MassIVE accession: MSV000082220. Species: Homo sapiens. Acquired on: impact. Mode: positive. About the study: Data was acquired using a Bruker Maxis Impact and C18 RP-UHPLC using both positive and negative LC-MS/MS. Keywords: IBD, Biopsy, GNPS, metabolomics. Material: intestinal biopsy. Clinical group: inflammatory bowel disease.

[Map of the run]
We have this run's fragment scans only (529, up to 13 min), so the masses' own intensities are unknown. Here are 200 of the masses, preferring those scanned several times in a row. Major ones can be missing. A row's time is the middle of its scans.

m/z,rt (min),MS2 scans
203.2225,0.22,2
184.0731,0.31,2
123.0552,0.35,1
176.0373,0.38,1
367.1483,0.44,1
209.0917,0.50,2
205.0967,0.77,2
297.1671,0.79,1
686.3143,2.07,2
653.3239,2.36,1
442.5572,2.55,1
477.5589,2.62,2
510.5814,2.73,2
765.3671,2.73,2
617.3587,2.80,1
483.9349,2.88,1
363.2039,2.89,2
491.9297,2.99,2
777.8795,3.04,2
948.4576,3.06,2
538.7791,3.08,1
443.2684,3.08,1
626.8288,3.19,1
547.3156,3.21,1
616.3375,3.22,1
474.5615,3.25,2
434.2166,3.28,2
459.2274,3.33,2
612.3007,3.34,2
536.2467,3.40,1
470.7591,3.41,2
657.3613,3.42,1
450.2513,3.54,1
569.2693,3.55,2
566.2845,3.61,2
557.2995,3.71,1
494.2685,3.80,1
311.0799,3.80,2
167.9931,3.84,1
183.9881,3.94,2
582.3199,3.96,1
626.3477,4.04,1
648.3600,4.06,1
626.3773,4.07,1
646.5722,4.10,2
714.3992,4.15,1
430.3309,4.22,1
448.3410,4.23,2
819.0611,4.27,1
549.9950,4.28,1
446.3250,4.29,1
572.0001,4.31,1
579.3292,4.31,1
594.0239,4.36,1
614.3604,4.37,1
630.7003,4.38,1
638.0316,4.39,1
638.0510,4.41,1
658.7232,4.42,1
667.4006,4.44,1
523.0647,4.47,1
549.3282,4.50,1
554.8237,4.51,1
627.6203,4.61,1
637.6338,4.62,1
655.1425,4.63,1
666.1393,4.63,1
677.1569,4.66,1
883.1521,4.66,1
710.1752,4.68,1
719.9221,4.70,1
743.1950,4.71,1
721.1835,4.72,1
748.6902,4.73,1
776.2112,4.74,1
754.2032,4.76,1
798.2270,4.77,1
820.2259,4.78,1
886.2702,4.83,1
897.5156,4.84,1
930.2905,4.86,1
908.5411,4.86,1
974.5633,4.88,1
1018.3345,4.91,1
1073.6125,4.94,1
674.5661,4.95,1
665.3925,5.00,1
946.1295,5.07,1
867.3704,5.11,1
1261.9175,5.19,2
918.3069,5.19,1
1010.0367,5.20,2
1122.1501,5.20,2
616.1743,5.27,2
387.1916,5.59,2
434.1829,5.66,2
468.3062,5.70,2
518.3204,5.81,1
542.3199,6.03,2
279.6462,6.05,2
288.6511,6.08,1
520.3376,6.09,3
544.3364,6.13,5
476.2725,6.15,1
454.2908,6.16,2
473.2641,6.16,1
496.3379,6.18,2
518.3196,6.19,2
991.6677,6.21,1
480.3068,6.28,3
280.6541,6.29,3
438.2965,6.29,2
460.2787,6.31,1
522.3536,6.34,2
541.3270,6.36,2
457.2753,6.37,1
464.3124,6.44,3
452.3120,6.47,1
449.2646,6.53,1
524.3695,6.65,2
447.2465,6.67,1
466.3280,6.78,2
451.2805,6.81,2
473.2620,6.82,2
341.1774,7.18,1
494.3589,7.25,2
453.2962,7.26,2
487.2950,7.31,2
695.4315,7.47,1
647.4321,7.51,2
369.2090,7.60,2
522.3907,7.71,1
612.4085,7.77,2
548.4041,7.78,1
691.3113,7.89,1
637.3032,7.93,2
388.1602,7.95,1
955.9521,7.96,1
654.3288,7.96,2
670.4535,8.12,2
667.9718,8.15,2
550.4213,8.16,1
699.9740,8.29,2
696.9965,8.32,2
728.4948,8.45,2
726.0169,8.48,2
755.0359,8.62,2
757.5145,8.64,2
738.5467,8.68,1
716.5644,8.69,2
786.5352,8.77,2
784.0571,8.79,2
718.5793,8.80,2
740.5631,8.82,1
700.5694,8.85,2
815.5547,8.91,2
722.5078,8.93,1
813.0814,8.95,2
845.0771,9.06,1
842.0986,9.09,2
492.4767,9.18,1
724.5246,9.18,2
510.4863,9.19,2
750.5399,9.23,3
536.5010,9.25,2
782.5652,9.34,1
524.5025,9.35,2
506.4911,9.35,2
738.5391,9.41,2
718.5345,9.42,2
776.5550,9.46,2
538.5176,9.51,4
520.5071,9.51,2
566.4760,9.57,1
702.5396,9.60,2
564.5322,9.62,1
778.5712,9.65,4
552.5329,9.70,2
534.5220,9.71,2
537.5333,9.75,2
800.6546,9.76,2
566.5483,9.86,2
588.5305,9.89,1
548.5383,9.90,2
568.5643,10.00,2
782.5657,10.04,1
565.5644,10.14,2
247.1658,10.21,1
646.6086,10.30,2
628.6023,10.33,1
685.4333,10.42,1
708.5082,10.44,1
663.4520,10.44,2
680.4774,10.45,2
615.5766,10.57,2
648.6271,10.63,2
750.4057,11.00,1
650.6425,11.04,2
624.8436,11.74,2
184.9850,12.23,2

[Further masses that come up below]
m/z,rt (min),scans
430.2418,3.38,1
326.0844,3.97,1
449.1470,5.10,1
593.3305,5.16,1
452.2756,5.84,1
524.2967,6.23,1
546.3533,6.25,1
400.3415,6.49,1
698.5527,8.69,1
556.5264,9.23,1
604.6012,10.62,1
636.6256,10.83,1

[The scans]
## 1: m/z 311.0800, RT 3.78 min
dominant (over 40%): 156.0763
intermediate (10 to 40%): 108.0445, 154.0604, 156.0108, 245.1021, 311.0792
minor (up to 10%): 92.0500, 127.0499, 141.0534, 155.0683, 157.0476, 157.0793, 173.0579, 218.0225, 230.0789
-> Likely Sulfadimethoxine, COc1cc(NS(=O)(=O)c2ccc(N)cc2)nc(OC)n1 (C12H14N4O4S, [M+H]+). Estimated probability 0.79. Likely class: Benzene and substituted derivatives.
Peak formulas, by exact mass: 92.0500: C6H6N+ from *c1ccc(N)cc1; 108.0445: C6H6NO+; 154.0604: C6H8N3O2+ from *Nc1cc(OC)nc(OC)n1; 156.0108: C6H6NO2S+ from *S(=O)(=O)c1ccc(N)cc1; 156.0763: C6H10N3O2+ from *Nc1cc(OC)nc(OC)n1; 218.0225: C6H8N3O4S+ from *S(=O)(=O)Nc1cc(OC)nc(OC)n1; 245.1021: C12H13N4O2+ loss of H2O2S; 311.0792: C12H15N4O4S+ (precursor)
Candidates for C12H14N4O4S [M+H]+, with the chance of each: Sulfadimethoxine, COc1cc(NS(=O)(=O)c2ccc(N)cc2)nc(OC)n1: 79%; sulphamoprine, COc1cc(OC)nc(NS(=O)(=O)c2ccc(N)cc2)n1: 9%; Sulfadoxine, COc1ncnc(NS(=O)(=O)c2ccc(N)cc2)c1OC: 5%; not listed: 7%

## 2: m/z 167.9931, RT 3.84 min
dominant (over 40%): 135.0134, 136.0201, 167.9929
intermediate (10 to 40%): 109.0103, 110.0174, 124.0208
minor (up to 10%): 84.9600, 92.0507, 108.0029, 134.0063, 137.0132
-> C7H5NS2, seen as [M+H]+. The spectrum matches 2-Mercaptobenzothiazole, Sc1nc2ccccc2s1 (MSI level 2). Class: Organoheterocyclic compounds / Benzothiazoles.
Peak formulas, by exact mass: 109.0103: C6H5S+ loss of CHNS; 110.0174: C6H6S+•; 124.0208: C6H6NS+ loss of CS; 135.0134: C7H5NS+•; 167.9929: C7H6NS2+ (precursor)

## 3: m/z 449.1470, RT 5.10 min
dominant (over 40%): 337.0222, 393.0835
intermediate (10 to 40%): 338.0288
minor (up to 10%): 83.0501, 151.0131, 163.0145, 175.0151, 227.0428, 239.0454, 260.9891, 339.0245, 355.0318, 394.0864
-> [M+H]+ of C19H30O8P2; best candidate, uncertain: CC(C)(C)c1ccc(OP2(=O)OCC3(COP(=O)(O)OC3)CO2)c(C(C)(C)C)c1. Estimated probability 0.55.
Peak formulas, by exact mass: 163.0145: C5H8O4P+; 175.0151: C6H8O4P+; 239.0454: C11H12O4P+; 337.0222: C11H15O8P2+ loss of C8H16
Candidates for C19H30O8P2 [M+H]+, with the chance of each: CC(C)(C)c1ccc(OP2(=O)OCC3(COP(=O)(O)OC3)CO2)c(C(C)(C)C)c1: 55%; not listed: 45%

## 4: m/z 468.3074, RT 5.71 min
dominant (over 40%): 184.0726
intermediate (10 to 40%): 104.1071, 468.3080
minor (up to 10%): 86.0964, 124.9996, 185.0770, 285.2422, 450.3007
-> lysophosphatidylcholine; LPC 14:0; C22H46NO7P; [M+H]+. Branching and the place of the chain on the backbone are not determined.
Peak formulas, by exact mass: 86.0964: C5H12N+; 104.1071: C5H14NO+; 124.9996: C2H6O4P+; 184.0726: C5H15NO4P+; 468.3080: C22H47NO7P+ (precursor)

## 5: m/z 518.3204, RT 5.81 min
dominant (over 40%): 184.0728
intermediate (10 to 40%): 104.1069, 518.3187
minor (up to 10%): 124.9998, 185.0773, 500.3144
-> Fragments are those of a lysophosphatidylcholine. Mass fits LPC 18:3, C26H48NO7P, as [M+H]+.
Peak formulas, by exact mass: 104.1069: C5H14NO+; 124.9998: C2H6O4P+; 184.0728: C5H15NO4P+; 500.3144: C26H47NO6P+ loss of H2O; 518.3187: C26H49NO7P+ (precursor)

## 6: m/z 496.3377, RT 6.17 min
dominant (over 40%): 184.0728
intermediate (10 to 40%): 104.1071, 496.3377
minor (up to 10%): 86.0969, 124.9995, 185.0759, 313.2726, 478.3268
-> lysophosphatidylcholine; LPC 16:0; C24H50NO7P; [M+H]+. The spectrum gives chain length, not branching or attachment site.
Peak formulas, by exact mass: 104.1071: C5H14NO+; 124.9995: C2H6O4P+; 184.0728: C5H15NO4P+; 313.2726: C19H37O3+ loss of C5H14NO4P; 478.3268: C24H49NO6P+ loss of H2O; 496.3377: C24H51NO7P+ (precursor)

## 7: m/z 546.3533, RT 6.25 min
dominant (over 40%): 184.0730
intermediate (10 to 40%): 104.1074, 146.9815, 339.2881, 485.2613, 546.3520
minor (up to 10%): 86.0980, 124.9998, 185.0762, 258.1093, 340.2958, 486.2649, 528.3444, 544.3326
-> Probably LPC 20:3, C28H52NO7P, as [M+H]+. Estimated probability 0.70.
Peak formulas, by exact mass: 104.1074: C5H14NO+; 124.9998: C2H6O4P+; 184.0730: C5H15NO4P+; 339.2881: C21H39O3+; 528.3444: C28H51NO6P+ loss of H2O; 546.3520: C28H53NO7P+ (precursor)

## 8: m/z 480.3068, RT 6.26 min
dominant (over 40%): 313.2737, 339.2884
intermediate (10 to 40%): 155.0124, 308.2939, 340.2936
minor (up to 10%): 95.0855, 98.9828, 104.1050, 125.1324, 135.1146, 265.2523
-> LPE 18:1, C23H46NO7P, [M+H]+; lysophosphatidylethanolamine by its class-specific fragments.
Peak formulas, by exact mass: 95.0855: C7H11+; 125.1324: C9H17+; 265.2523: C18H33O+; 308.2939: C20H38NO+ loss of C3H9O6P; 313.2737: C19H37O3+ loss of C4H10NO4P; 339.2884: C21H39O3+ loss of C2H8NO4P

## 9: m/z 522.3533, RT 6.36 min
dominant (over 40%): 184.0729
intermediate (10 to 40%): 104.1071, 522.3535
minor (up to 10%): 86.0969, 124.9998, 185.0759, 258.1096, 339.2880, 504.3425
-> Lipid: LPC 18:1 (C26H52NO7P, [M+H]+).
Peak formulas, by exact mass: 104.1071: C5H14NO+; 124.9998: C2H6O4P+; 184.0729: C5H15NO4P+; 339.2880: C21H39O3+ loss of C5H14NO4P; 504.3425: C26H51NO6P+ loss of H2O; 522.3535: C26H53NO7P+ (precursor)

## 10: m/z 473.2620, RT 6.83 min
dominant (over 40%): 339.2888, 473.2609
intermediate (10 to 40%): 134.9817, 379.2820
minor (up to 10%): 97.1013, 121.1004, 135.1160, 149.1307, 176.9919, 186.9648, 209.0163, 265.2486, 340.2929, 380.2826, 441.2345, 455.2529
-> Tentatively CCCCCCCCC=CCCCCCCCC(=O)OCC(O)COP(=O)(O)OC or a related isomer (C22H43O7P, [M+Na]+). Estimated probability 0.57. Likely class: Glycerophospholipids.
Peak formulas, by exact mass: 97.1013: C7H13+; 121.1004: C9H13+; 134.9817: CH5NaO4P+; 135.1160: C10H15+; 176.9919: C3H7NaO5P+; 265.2486: C16H34NaO+; 339.2888: C21H39O3+ loss of CH4NaO4P; 379.2820: C21H40NaO4+ loss of CH3O3P; 455.2529: C22H41NaO6P+ loss of H2O; 473.2609: C22H43NaO7P+ (precursor)

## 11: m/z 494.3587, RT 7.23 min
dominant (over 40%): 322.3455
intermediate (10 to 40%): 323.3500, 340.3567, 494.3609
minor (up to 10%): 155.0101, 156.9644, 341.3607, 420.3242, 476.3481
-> [M+H]+ of LPE O-20:1, C25H52NO6P; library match, given at the level the spectrum supports.
Peak formulas, by exact mass: 155.0101: C3H8O5P+; 322.3455: C22H44N+ loss of C3H9O6P; 340.3567: C22H46NO+ loss of C3H7O5P; 420.3242: C22H47NO4P+ loss of C3H6O2; 476.3481: C25H51NO5P+ loss of H2O; 494.3609: C25H53NO6P+ (precursor)

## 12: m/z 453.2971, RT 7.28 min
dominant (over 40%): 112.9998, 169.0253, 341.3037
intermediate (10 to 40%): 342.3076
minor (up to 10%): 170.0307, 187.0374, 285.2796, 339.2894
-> Tentatively CCCCCCCCCCCCCCCCCC(=O)OCC(O)COP(=O)(O)OC or a related isomer (C22H45O7P, [M+H]+). Estimated probability 0.67. Likely class: Glycerophospholipids.
Peak formulas, by exact mass: 112.9998: CH6O4P+; 169.0253: C4H10O5P+; 341.3037: C21H41O3+ loss of CH5O4P

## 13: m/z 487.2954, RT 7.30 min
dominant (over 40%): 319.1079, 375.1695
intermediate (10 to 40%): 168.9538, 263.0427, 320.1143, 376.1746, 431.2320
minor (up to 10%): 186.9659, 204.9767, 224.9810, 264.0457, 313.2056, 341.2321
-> [M+H]+ of C29H43O4P; best candidate, uncertain: CC(C)(C)c1cc2c(c(C(C)(C)C)c1)OP(=O)(O)Oc1c(cc(C(C)(C)C)cc1C(C)(C)C)C2. A better scan would help confirm this. Estimated probability 0.53.
Peak formulas, by exact mass: 319.1079: C17H20O4P+ loss of C12H24; 375.1695: C21H28O4P+ loss of C8H16; 431.2320: C25H36O4P+ loss of C4H8
Candidates for C29H43O4P [M+H]+, with the chance of each: CC(C)(C)c1cc2c(c(C(C)(C)C)c1)OP(=O)(O)Oc1c(cc(C(C)(C)C)cc1C(C)(C)C)C2: 53%; not listed: 47%

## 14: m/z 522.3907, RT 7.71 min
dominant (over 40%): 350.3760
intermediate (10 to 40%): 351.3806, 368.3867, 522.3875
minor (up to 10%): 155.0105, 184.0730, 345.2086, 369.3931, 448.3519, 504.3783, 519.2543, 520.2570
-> A weak lead: LPE O-22:1, C27H56NO6P, [M+H]+. Estimated probability 0.87.
Peak formulas, by exact mass: 155.0105: C3H8O5P+; 350.3760: C24H48N+ loss of C3H9O6P; 368.3867: C24H50NO+ loss of C3H7O5P; 448.3519: C24H51NO4P+ loss of C3H6O2; 504.3783: C27H55NO5P+ loss of H2O; 522.3875: C27H57NO6P+ (precursor)

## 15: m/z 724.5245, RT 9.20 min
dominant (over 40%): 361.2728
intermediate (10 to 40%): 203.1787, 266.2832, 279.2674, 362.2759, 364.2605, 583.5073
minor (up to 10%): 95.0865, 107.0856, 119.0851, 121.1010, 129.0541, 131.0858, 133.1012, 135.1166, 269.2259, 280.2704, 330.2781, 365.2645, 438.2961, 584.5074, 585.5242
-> A weak lead: PE O-36:5, C41H74NO7P, [M+H]+. Estimated probability 0.55.
Peak formulas, by exact mass: 119.0851: C9H11+; 121.1010: C9H13+; 129.0541: C6H9O3+; 133.1012: C10H13+; 203.1787: C15H23+; 266.2832: C18H36N+; 269.2259: C20H29+; 279.2674: C19H35O+; 330.2781: C22H36NO+; 361.2728: C23H37O3+; 364.2605: C18H39NO4P+; 438.2961: C21H45NO6P+; 583.5073: C39H67O3+ loss of C2H8NO4P

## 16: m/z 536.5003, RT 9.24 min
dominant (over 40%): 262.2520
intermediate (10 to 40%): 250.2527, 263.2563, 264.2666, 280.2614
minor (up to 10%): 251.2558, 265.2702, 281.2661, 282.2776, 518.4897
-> A weak lead: Cer 34:2;O2, C34H65NO3, [M+H]+. Estimated probability 0.54.
Peak formulas, by exact mass: 250.2527: C17H32N+; 262.2520: C18H32N+; 282.2776: C18H36NO+; 518.4897: C34H64NO2+ loss of H2O

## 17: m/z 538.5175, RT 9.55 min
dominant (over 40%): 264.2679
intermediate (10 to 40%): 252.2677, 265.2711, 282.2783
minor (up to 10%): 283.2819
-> Lipid: Cer 18:1;O2/16:0 (C34H67NO3, [M+H]+).
Peak formulas, by exact mass: 252.2677: C17H34N+; 264.2679: C18H34N+; 282.2783: C18H36NO+

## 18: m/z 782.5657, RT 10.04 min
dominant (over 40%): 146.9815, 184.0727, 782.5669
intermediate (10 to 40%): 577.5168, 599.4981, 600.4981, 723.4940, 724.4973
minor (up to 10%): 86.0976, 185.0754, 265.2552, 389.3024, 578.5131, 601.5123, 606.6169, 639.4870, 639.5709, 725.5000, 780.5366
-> C42H82NO8P, [M+Na]+: PC 34:1 or an isomer (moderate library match).
Peak formulas, by exact mass: 146.9815: C2H5NaO4P+; 599.4981: C37H68NaO4+ loss of C5H14NO4P; 723.4940: C39H73NaO8P+ loss of C3H9N; 782.5669: C42H82NNaO8P+ (precursor)

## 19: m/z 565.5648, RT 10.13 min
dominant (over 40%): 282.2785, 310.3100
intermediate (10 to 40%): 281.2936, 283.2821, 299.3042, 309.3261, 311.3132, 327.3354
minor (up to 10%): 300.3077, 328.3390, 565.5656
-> [M+H]+ of C36H72N2O2; probably N-[2-(hexadecanoylamino)ethyl]octadecanamide, CCCCCCCCCCCCCCCCCC(=O)NCCNC(=O)CCCCCCCCCCCCCCC or a near isomer. Estimated probability 0.73. Likely class: Fatty Acyls.
Peak formulas, by exact mass: 281.2936: C18H37N2+; 282.2785: C18H36NO+; 299.3042: C18H39N2O+; 309.3261: C20H41N2+; 310.3100: C20H40NO+; 327.3354: C20H43N2O+; 565.5656: C36H73N2O2+ (precursor)

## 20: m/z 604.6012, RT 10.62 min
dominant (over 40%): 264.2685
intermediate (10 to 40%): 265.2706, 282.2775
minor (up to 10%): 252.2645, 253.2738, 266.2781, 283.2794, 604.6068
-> Fragments are those of a ceramide. Mass fits Cer 18:1;O2/22:0, C40H79NO3, as [M+H-H2O]+. Double-bond positions are not determined.
Peak formulas, by exact mass: 264.2685: C18H34N+; 282.2775: C18H36NO+; 604.6068: C40H78NO2+ (precursor)

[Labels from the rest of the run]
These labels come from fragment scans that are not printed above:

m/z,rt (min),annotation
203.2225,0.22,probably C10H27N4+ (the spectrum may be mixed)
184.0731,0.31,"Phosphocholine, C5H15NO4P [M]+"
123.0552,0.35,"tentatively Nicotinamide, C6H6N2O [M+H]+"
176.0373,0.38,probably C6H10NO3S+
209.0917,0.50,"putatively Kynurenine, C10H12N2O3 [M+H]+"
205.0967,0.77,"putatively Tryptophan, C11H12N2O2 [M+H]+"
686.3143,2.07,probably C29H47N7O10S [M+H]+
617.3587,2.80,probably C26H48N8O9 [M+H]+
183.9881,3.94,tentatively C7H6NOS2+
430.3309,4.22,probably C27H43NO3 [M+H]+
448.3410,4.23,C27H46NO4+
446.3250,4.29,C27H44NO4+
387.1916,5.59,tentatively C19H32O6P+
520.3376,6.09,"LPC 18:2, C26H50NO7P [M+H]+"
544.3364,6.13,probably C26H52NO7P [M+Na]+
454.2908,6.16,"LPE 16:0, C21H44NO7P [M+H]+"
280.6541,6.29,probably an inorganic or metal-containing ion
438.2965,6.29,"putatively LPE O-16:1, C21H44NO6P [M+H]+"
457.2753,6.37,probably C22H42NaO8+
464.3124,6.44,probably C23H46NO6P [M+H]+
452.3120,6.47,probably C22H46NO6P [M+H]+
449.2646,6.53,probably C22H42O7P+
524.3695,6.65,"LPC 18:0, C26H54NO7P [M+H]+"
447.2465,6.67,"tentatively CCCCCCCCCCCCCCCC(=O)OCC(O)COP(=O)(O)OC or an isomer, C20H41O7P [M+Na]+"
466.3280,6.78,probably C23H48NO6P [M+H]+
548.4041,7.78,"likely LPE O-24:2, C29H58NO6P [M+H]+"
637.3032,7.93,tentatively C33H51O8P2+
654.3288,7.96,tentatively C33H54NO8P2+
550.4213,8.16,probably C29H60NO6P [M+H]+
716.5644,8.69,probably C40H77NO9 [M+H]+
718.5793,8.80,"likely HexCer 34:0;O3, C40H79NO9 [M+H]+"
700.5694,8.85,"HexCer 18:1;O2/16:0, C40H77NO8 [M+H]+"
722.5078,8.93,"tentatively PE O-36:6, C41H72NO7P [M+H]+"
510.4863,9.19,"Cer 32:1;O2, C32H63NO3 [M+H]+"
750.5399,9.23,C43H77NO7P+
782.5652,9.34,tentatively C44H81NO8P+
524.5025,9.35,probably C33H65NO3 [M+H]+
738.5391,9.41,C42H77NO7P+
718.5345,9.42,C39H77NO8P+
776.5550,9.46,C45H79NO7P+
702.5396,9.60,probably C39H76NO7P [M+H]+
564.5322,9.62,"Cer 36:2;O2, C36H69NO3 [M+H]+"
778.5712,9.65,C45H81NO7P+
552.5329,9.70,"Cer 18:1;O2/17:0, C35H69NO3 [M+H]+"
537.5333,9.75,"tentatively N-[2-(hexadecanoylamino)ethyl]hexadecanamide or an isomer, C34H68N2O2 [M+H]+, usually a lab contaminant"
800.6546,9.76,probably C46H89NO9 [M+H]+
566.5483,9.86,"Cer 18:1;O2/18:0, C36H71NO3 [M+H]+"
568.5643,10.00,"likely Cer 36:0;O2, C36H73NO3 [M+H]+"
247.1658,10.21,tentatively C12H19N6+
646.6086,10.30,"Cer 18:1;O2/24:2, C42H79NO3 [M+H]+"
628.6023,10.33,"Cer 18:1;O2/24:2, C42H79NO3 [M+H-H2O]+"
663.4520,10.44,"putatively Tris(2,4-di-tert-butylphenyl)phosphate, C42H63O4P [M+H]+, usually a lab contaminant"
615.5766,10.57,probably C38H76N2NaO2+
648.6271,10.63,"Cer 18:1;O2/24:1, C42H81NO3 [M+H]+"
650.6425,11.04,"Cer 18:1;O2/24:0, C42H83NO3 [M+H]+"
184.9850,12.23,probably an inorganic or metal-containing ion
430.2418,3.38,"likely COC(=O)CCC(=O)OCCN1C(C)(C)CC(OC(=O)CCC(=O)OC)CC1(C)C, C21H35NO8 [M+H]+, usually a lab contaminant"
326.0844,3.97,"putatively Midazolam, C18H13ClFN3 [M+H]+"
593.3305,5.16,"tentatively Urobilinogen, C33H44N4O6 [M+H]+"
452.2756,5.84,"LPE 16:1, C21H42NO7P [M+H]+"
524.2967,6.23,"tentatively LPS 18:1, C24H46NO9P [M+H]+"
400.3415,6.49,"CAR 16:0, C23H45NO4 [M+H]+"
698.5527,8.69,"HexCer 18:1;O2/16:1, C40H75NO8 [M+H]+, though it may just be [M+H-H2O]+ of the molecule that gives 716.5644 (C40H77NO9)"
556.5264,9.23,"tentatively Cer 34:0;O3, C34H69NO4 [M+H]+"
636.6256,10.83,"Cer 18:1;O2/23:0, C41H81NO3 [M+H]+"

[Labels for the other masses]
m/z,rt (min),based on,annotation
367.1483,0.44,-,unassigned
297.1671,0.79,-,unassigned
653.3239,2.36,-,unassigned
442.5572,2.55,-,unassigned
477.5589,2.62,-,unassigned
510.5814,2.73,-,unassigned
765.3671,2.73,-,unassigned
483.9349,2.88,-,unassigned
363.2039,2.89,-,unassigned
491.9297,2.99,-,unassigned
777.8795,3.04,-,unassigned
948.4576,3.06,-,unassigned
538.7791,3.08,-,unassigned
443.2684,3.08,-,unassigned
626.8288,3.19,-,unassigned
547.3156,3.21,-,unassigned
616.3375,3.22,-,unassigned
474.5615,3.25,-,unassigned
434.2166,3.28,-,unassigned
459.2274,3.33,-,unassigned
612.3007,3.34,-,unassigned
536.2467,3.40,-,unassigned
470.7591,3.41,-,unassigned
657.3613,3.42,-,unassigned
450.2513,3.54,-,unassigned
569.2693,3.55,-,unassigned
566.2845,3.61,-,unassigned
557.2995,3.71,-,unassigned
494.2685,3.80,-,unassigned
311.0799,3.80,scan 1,"likely Sulfadimethoxine, C12H14N4O4S [M+H]+, often an added standard"
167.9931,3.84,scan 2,"putatively 2-Mercaptobenzothiazole, C7H5NS2 [M+H]+, usually a lab contaminant"
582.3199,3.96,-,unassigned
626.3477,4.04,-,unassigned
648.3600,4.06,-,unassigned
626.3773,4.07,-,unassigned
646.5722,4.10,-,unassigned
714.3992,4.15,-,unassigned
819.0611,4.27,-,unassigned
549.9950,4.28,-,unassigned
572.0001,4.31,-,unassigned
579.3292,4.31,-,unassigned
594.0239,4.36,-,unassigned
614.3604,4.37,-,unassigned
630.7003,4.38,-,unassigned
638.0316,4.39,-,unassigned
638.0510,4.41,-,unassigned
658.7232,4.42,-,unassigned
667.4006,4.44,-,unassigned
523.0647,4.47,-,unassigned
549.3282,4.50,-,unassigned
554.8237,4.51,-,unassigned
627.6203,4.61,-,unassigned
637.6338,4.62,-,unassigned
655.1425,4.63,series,"likely an ethoxylated polymer, one of a series with steps of C2H4O"
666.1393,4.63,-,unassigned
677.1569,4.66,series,"likely an ethoxylated polymer, one of a series with steps of C2H4O"
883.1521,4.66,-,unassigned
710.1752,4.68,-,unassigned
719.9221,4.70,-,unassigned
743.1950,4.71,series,"likely an ethoxylated polymer, one of a series with steps of C2H4O"
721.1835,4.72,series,"likely an ethoxylated polymer, one of a series with steps of C2H4O"
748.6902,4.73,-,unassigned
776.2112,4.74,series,"likely an ethoxylated polymer, one of a series with steps of C2H4O"
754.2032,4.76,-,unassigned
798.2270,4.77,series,"likely an ethoxylated polymer, one of a series with steps of C2H4O"
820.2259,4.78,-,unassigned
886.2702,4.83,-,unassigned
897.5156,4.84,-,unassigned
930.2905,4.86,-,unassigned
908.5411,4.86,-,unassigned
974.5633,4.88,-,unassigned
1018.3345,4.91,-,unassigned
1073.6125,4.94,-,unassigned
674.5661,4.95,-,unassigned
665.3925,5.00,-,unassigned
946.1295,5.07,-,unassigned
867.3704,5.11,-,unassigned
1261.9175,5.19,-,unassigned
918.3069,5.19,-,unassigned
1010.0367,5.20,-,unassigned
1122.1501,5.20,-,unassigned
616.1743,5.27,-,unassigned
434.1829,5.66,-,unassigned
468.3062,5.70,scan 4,"LPC 14:0, C22H46NO7P [M+H]+"
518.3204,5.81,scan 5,"LPC 18:3, C26H48NO7P [M+H]+"
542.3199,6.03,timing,probably [M+Na]+ of the molecule that gives 520.3376 (LPC 18:2)
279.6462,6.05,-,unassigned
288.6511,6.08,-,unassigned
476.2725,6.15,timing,probably [M+Na]+ of the molecule that gives 454.2908 (LPE 16:0)
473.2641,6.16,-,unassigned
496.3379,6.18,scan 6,"LPC 16:0, C24H50NO7P [M+H]+"
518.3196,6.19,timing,probably [M+Na]+ of the molecule that gives 496.3379 (LPC 16:0)
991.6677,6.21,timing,probably [2M+H]+ of the molecule that gives 496.3379 (LPC 16:0)
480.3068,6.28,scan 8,"LPE 18:1, C23H46NO7P [M+H]+"
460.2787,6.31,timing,probably [M+Na]+ of the molecule that gives 438.2965 (putatively LPE O-16:1)
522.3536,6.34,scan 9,"LPC 18:1, C26H52NO7P [M+H]+"
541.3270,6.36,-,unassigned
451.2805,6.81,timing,probably [M+H]+ of the molecule that gives 473.2620 (tentatively CCCCCCCCC=CCCCCCCCC(=O)OCC(O)COP(=O)(O)OC or an isomer)
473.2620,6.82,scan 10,"tentatively CCCCCCCCC=CCCCCCCCC(=O)OCC(O)COP(=O)(O)OC or an isomer, C22H43O7P [M+Na]+"
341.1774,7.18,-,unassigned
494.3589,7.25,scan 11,"putatively LPE O-20:1, C25H52NO6P [M+H]+"
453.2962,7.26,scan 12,"tentatively CCCCCCCCCCCCCCCCCC(=O)OCC(O)COP(=O)(O)OC or an isomer, C22H45O7P [M+H]+"
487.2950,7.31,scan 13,"tentatively CC(C)(C)c1cc2c(c(C(C)(C)C)c1)OP(=O)(O)Oc1c(cc(C(C)(C)C)cc1C(C)(C)C)C2, C29H43O4P [M+H]+, usually a lab contaminant"
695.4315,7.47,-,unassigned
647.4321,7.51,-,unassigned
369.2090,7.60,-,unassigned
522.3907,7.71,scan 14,"tentatively LPE O-22:1, C27H56NO6P [M+H]+"
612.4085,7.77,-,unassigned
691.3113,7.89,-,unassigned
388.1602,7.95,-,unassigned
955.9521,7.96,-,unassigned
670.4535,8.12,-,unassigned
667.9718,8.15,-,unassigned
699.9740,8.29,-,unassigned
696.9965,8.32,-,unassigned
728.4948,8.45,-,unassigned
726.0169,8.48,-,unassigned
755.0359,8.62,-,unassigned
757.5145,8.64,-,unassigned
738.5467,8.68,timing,probably [M+Na]+ of the molecule that gives 716.5644 (C40H77NO9)
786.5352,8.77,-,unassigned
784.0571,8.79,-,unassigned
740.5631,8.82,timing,probably [M+Na]+ of the molecule that gives 718.5793 (likely HexCer 34:0;O3)
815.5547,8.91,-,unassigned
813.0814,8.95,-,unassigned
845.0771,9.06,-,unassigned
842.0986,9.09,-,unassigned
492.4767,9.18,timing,probably [M+H-H2O]+ of the molecule that gives 510.4863 (Cer 32:1;O2)
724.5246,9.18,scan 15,"tentatively PE O-36:5, C41H74NO7P [M+H]+"
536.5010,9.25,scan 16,"tentatively Cer 34:2;O2, C34H65NO3 [M+H]+"
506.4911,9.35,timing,probably [M+H-H2O]+ of the molecule that gives 524.5025 (C33H65NO3)
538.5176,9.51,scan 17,"Cer 18:1;O2/16:0, C34H67NO3 [M+H]+"
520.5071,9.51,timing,probably [M+H-H2O]+ of the molecule that gives 538.5176 (Cer 18:1;O2/16:0)
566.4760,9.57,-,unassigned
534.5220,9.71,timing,probably [M+H-H2O]+ of the molecule that gives 552.5329 (Cer 18:1;O2/17:0)
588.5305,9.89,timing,probably [M+Na]+ of the molecule that gives 566.5483 (Cer 18:1;O2/18:0)
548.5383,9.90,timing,probably [M+H-H2O]+ of the molecule that gives 566.5483 (Cer 18:1;O2/18:0)
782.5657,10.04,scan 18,"tentatively PC 34:1 or an isomer, C42H82NO8P [M+Na]+"
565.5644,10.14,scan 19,"likely N-[2-(hexadecanoylamino)ethyl]octadecanamide or an isomer, C36H72N2O2 [M+H]+, usually a lab contaminant"
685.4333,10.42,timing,"probably [M+Na]+ of the molecule that gives 663.4520 (putatively Tris(2,4-di-tert-butylphenyl)phosphate), usually a lab contaminant"
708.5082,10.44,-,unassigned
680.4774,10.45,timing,"probably [M+NH4]+ of the molecule that gives 663.4520 (putatively Tris(2,4-di-tert-butylphenyl)phosphate), usually a lab contaminant"
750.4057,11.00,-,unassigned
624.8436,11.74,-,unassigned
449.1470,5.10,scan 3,"tentatively CC(C)(C)c1ccc(OP2(=O)OCC3(COP(=O)(O)OC3)CO2)c(C(C)(C)C)c1, C19H30O8P2 [M+H]+, usually a lab contaminant"
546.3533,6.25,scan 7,"likely LPC 20:3, C28H52NO7P [M+H]+"
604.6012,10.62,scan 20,"Cer 18:1;O2/22:0, C40H79NO3 [M+H-H2O]+"

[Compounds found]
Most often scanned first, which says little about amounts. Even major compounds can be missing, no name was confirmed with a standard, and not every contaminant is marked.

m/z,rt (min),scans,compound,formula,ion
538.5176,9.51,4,Cer 18:1;O2/16:0,C34H67NO3,[M+H]+
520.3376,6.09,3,LPC 18:2,C26H50NO7P,[M+H]+
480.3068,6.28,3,LPE 18:1,C23H46NO7P,[M+H]+
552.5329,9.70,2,Cer 18:1;O2/17:0,C35H69NO3,[M+H]+
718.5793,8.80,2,likely HexCer 34:0;O3,C40H79NO9,[M+H]+
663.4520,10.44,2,"putatively Tris(2,4-di-tert-butylphenyl)phosphate, usually a lab contaminant",C42H63O4P,[M+H]+
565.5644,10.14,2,"likely N-[2-(hexadecanoylamino)ethyl]octadecanamide or an isomer, usually a lab contaminant",C36H72N2O2,[M+H]+
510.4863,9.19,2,Cer 32:1;O2,C32H63NO3,[M+H]+
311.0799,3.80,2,"likely Sulfadimethoxine, often an added standard",C12H14N4O4S,[M+H]+
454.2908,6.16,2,LPE 16:0,C21H44NO7P,[M+H]+
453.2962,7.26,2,tentatively CCCCCCCCCCCCCCCCCC(=O)OCC(O)COP(=O)(O)OC or an isomer,C22H45O7P,[M+H]+
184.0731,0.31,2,Phosphocholine,C5H15NO4P,[M]+
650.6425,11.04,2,Cer 18:1;O2/24:0,C42H83NO3,[M+H]+
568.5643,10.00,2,likely Cer 36:0;O2,C36H73NO3,[M+H]+
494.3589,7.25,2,putatively LPE O-20:1,C25H52NO6P,[M+H]+
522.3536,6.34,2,LPC 18:1,C26H52NO7P,[M+H]+
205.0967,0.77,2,putatively Tryptophan,C11H12N2O2,[M+H]+
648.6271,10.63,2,Cer 18:1;O2/24:1,C42H81NO3,[M+H]+
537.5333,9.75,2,"tentatively N-[2-(hexadecanoylamino)ethyl]hexadecanamide or an isomer, usually a lab contaminant",C34H68N2O2,[M+H]+
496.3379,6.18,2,LPC 16:0,C24H50NO7P,[M+H]+
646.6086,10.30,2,Cer 18:1;O2/24:2,C42H79NO3,[M+H]+
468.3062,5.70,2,LPC 14:0,C22H46NO7P,[M+H]+
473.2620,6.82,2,tentatively CCCCCCCCC=CCCCCCCCC(=O)OCC(O)COP(=O)(O)OC or an isomer,C22H43O7P,[M+Na]+
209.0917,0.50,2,putatively Kynurenine,C10H12N2O3,[M+H]+
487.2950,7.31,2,"tentatively CC(C)(C)c1cc2c(c(C(C)(C)C)c1)OP(=O)(O)Oc1c(cc(C(C)(C)C)cc1C(C)(C)C)C2, usually a lab contaminant",C29H43O4P,[M+H]+
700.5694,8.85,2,HexCer 18:1;O2/16:0,C40H77NO8,[M+H]+
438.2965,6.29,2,putatively LPE O-16:1,C21H44NO6P,[M+H]+
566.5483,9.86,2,Cer 18:1;O2/18:0,C36H71NO3,[M+H]+
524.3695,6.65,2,LPC 18:0,C26H54NO7P,[M+H]+
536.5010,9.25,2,tentatively Cer 34:2;O2,C34H65NO3,[M+H]+
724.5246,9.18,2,tentatively PE O-36:5,C41H74NO7P,[M+H]+
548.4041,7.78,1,likely LPE O-24:2,C29H58NO6P,[M+H]+
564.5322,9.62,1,Cer 36:2;O2,C36H69NO3,[M+H]+
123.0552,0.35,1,tentatively Nicotinamide,C6H6N2O,[M+H]+
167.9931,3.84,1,"putatively 2-Mercaptobenzothiazole, usually a lab contaminant",C7H5NS2,[M+H]+
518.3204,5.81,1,LPC 18:3,C26H48NO7P,[M+H]+
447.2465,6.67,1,tentatively CCCCCCCCCCCCCCCC(=O)OCC(O)COP(=O)(O)OC or an isomer,C20H41O7P,[M+Na]+
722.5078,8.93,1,tentatively PE O-36:6,C41H72NO7P,[M+H]+
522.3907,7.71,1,tentatively LPE O-22:1,C27H56NO6P,[M+H]+
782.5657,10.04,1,tentatively PC 34:1 or an isomer,C42H82NO8P,[M+Na]+
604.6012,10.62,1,Cer 18:1;O2/22:0,C40H79NO3,[M+H-H2O]+
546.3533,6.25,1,likely LPC 20:3,C28H52NO7P,[M+H]+
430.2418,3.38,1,"likely COC(=O)CCC(=O)OCCN1C(C)(C)CC(OC(=O)CCC(=O)OC)CC1(C)C, usually a lab contaminant",C21H35NO8,[M+H]+
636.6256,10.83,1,Cer 18:1;O2/23:0,C41H81NO3,[M+H]+
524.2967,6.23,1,tentatively LPS 18:1,C24H46NO9P,[M+H]+
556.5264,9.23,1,tentatively Cer 34:0;O3,C34H69NO4,[M+H]+
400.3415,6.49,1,CAR 16:0,C23H45NO4,[M+H]+
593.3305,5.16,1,tentatively Urobilinogen,C33H44N4O6,[M+H]+
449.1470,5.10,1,"tentatively CC(C)(C)c1ccc(OP2(=O)OCC3(COP(=O)(O)OC3)CO2)c(C(C)(C)C)c1, usually a lab contaminant",C19H30O8P2,[M+H]+
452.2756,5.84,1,LPE 16:1,C21H42NO7P,[M+H]+
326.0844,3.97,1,putatively Midazolam,C18H13ClFN3,[M+H]+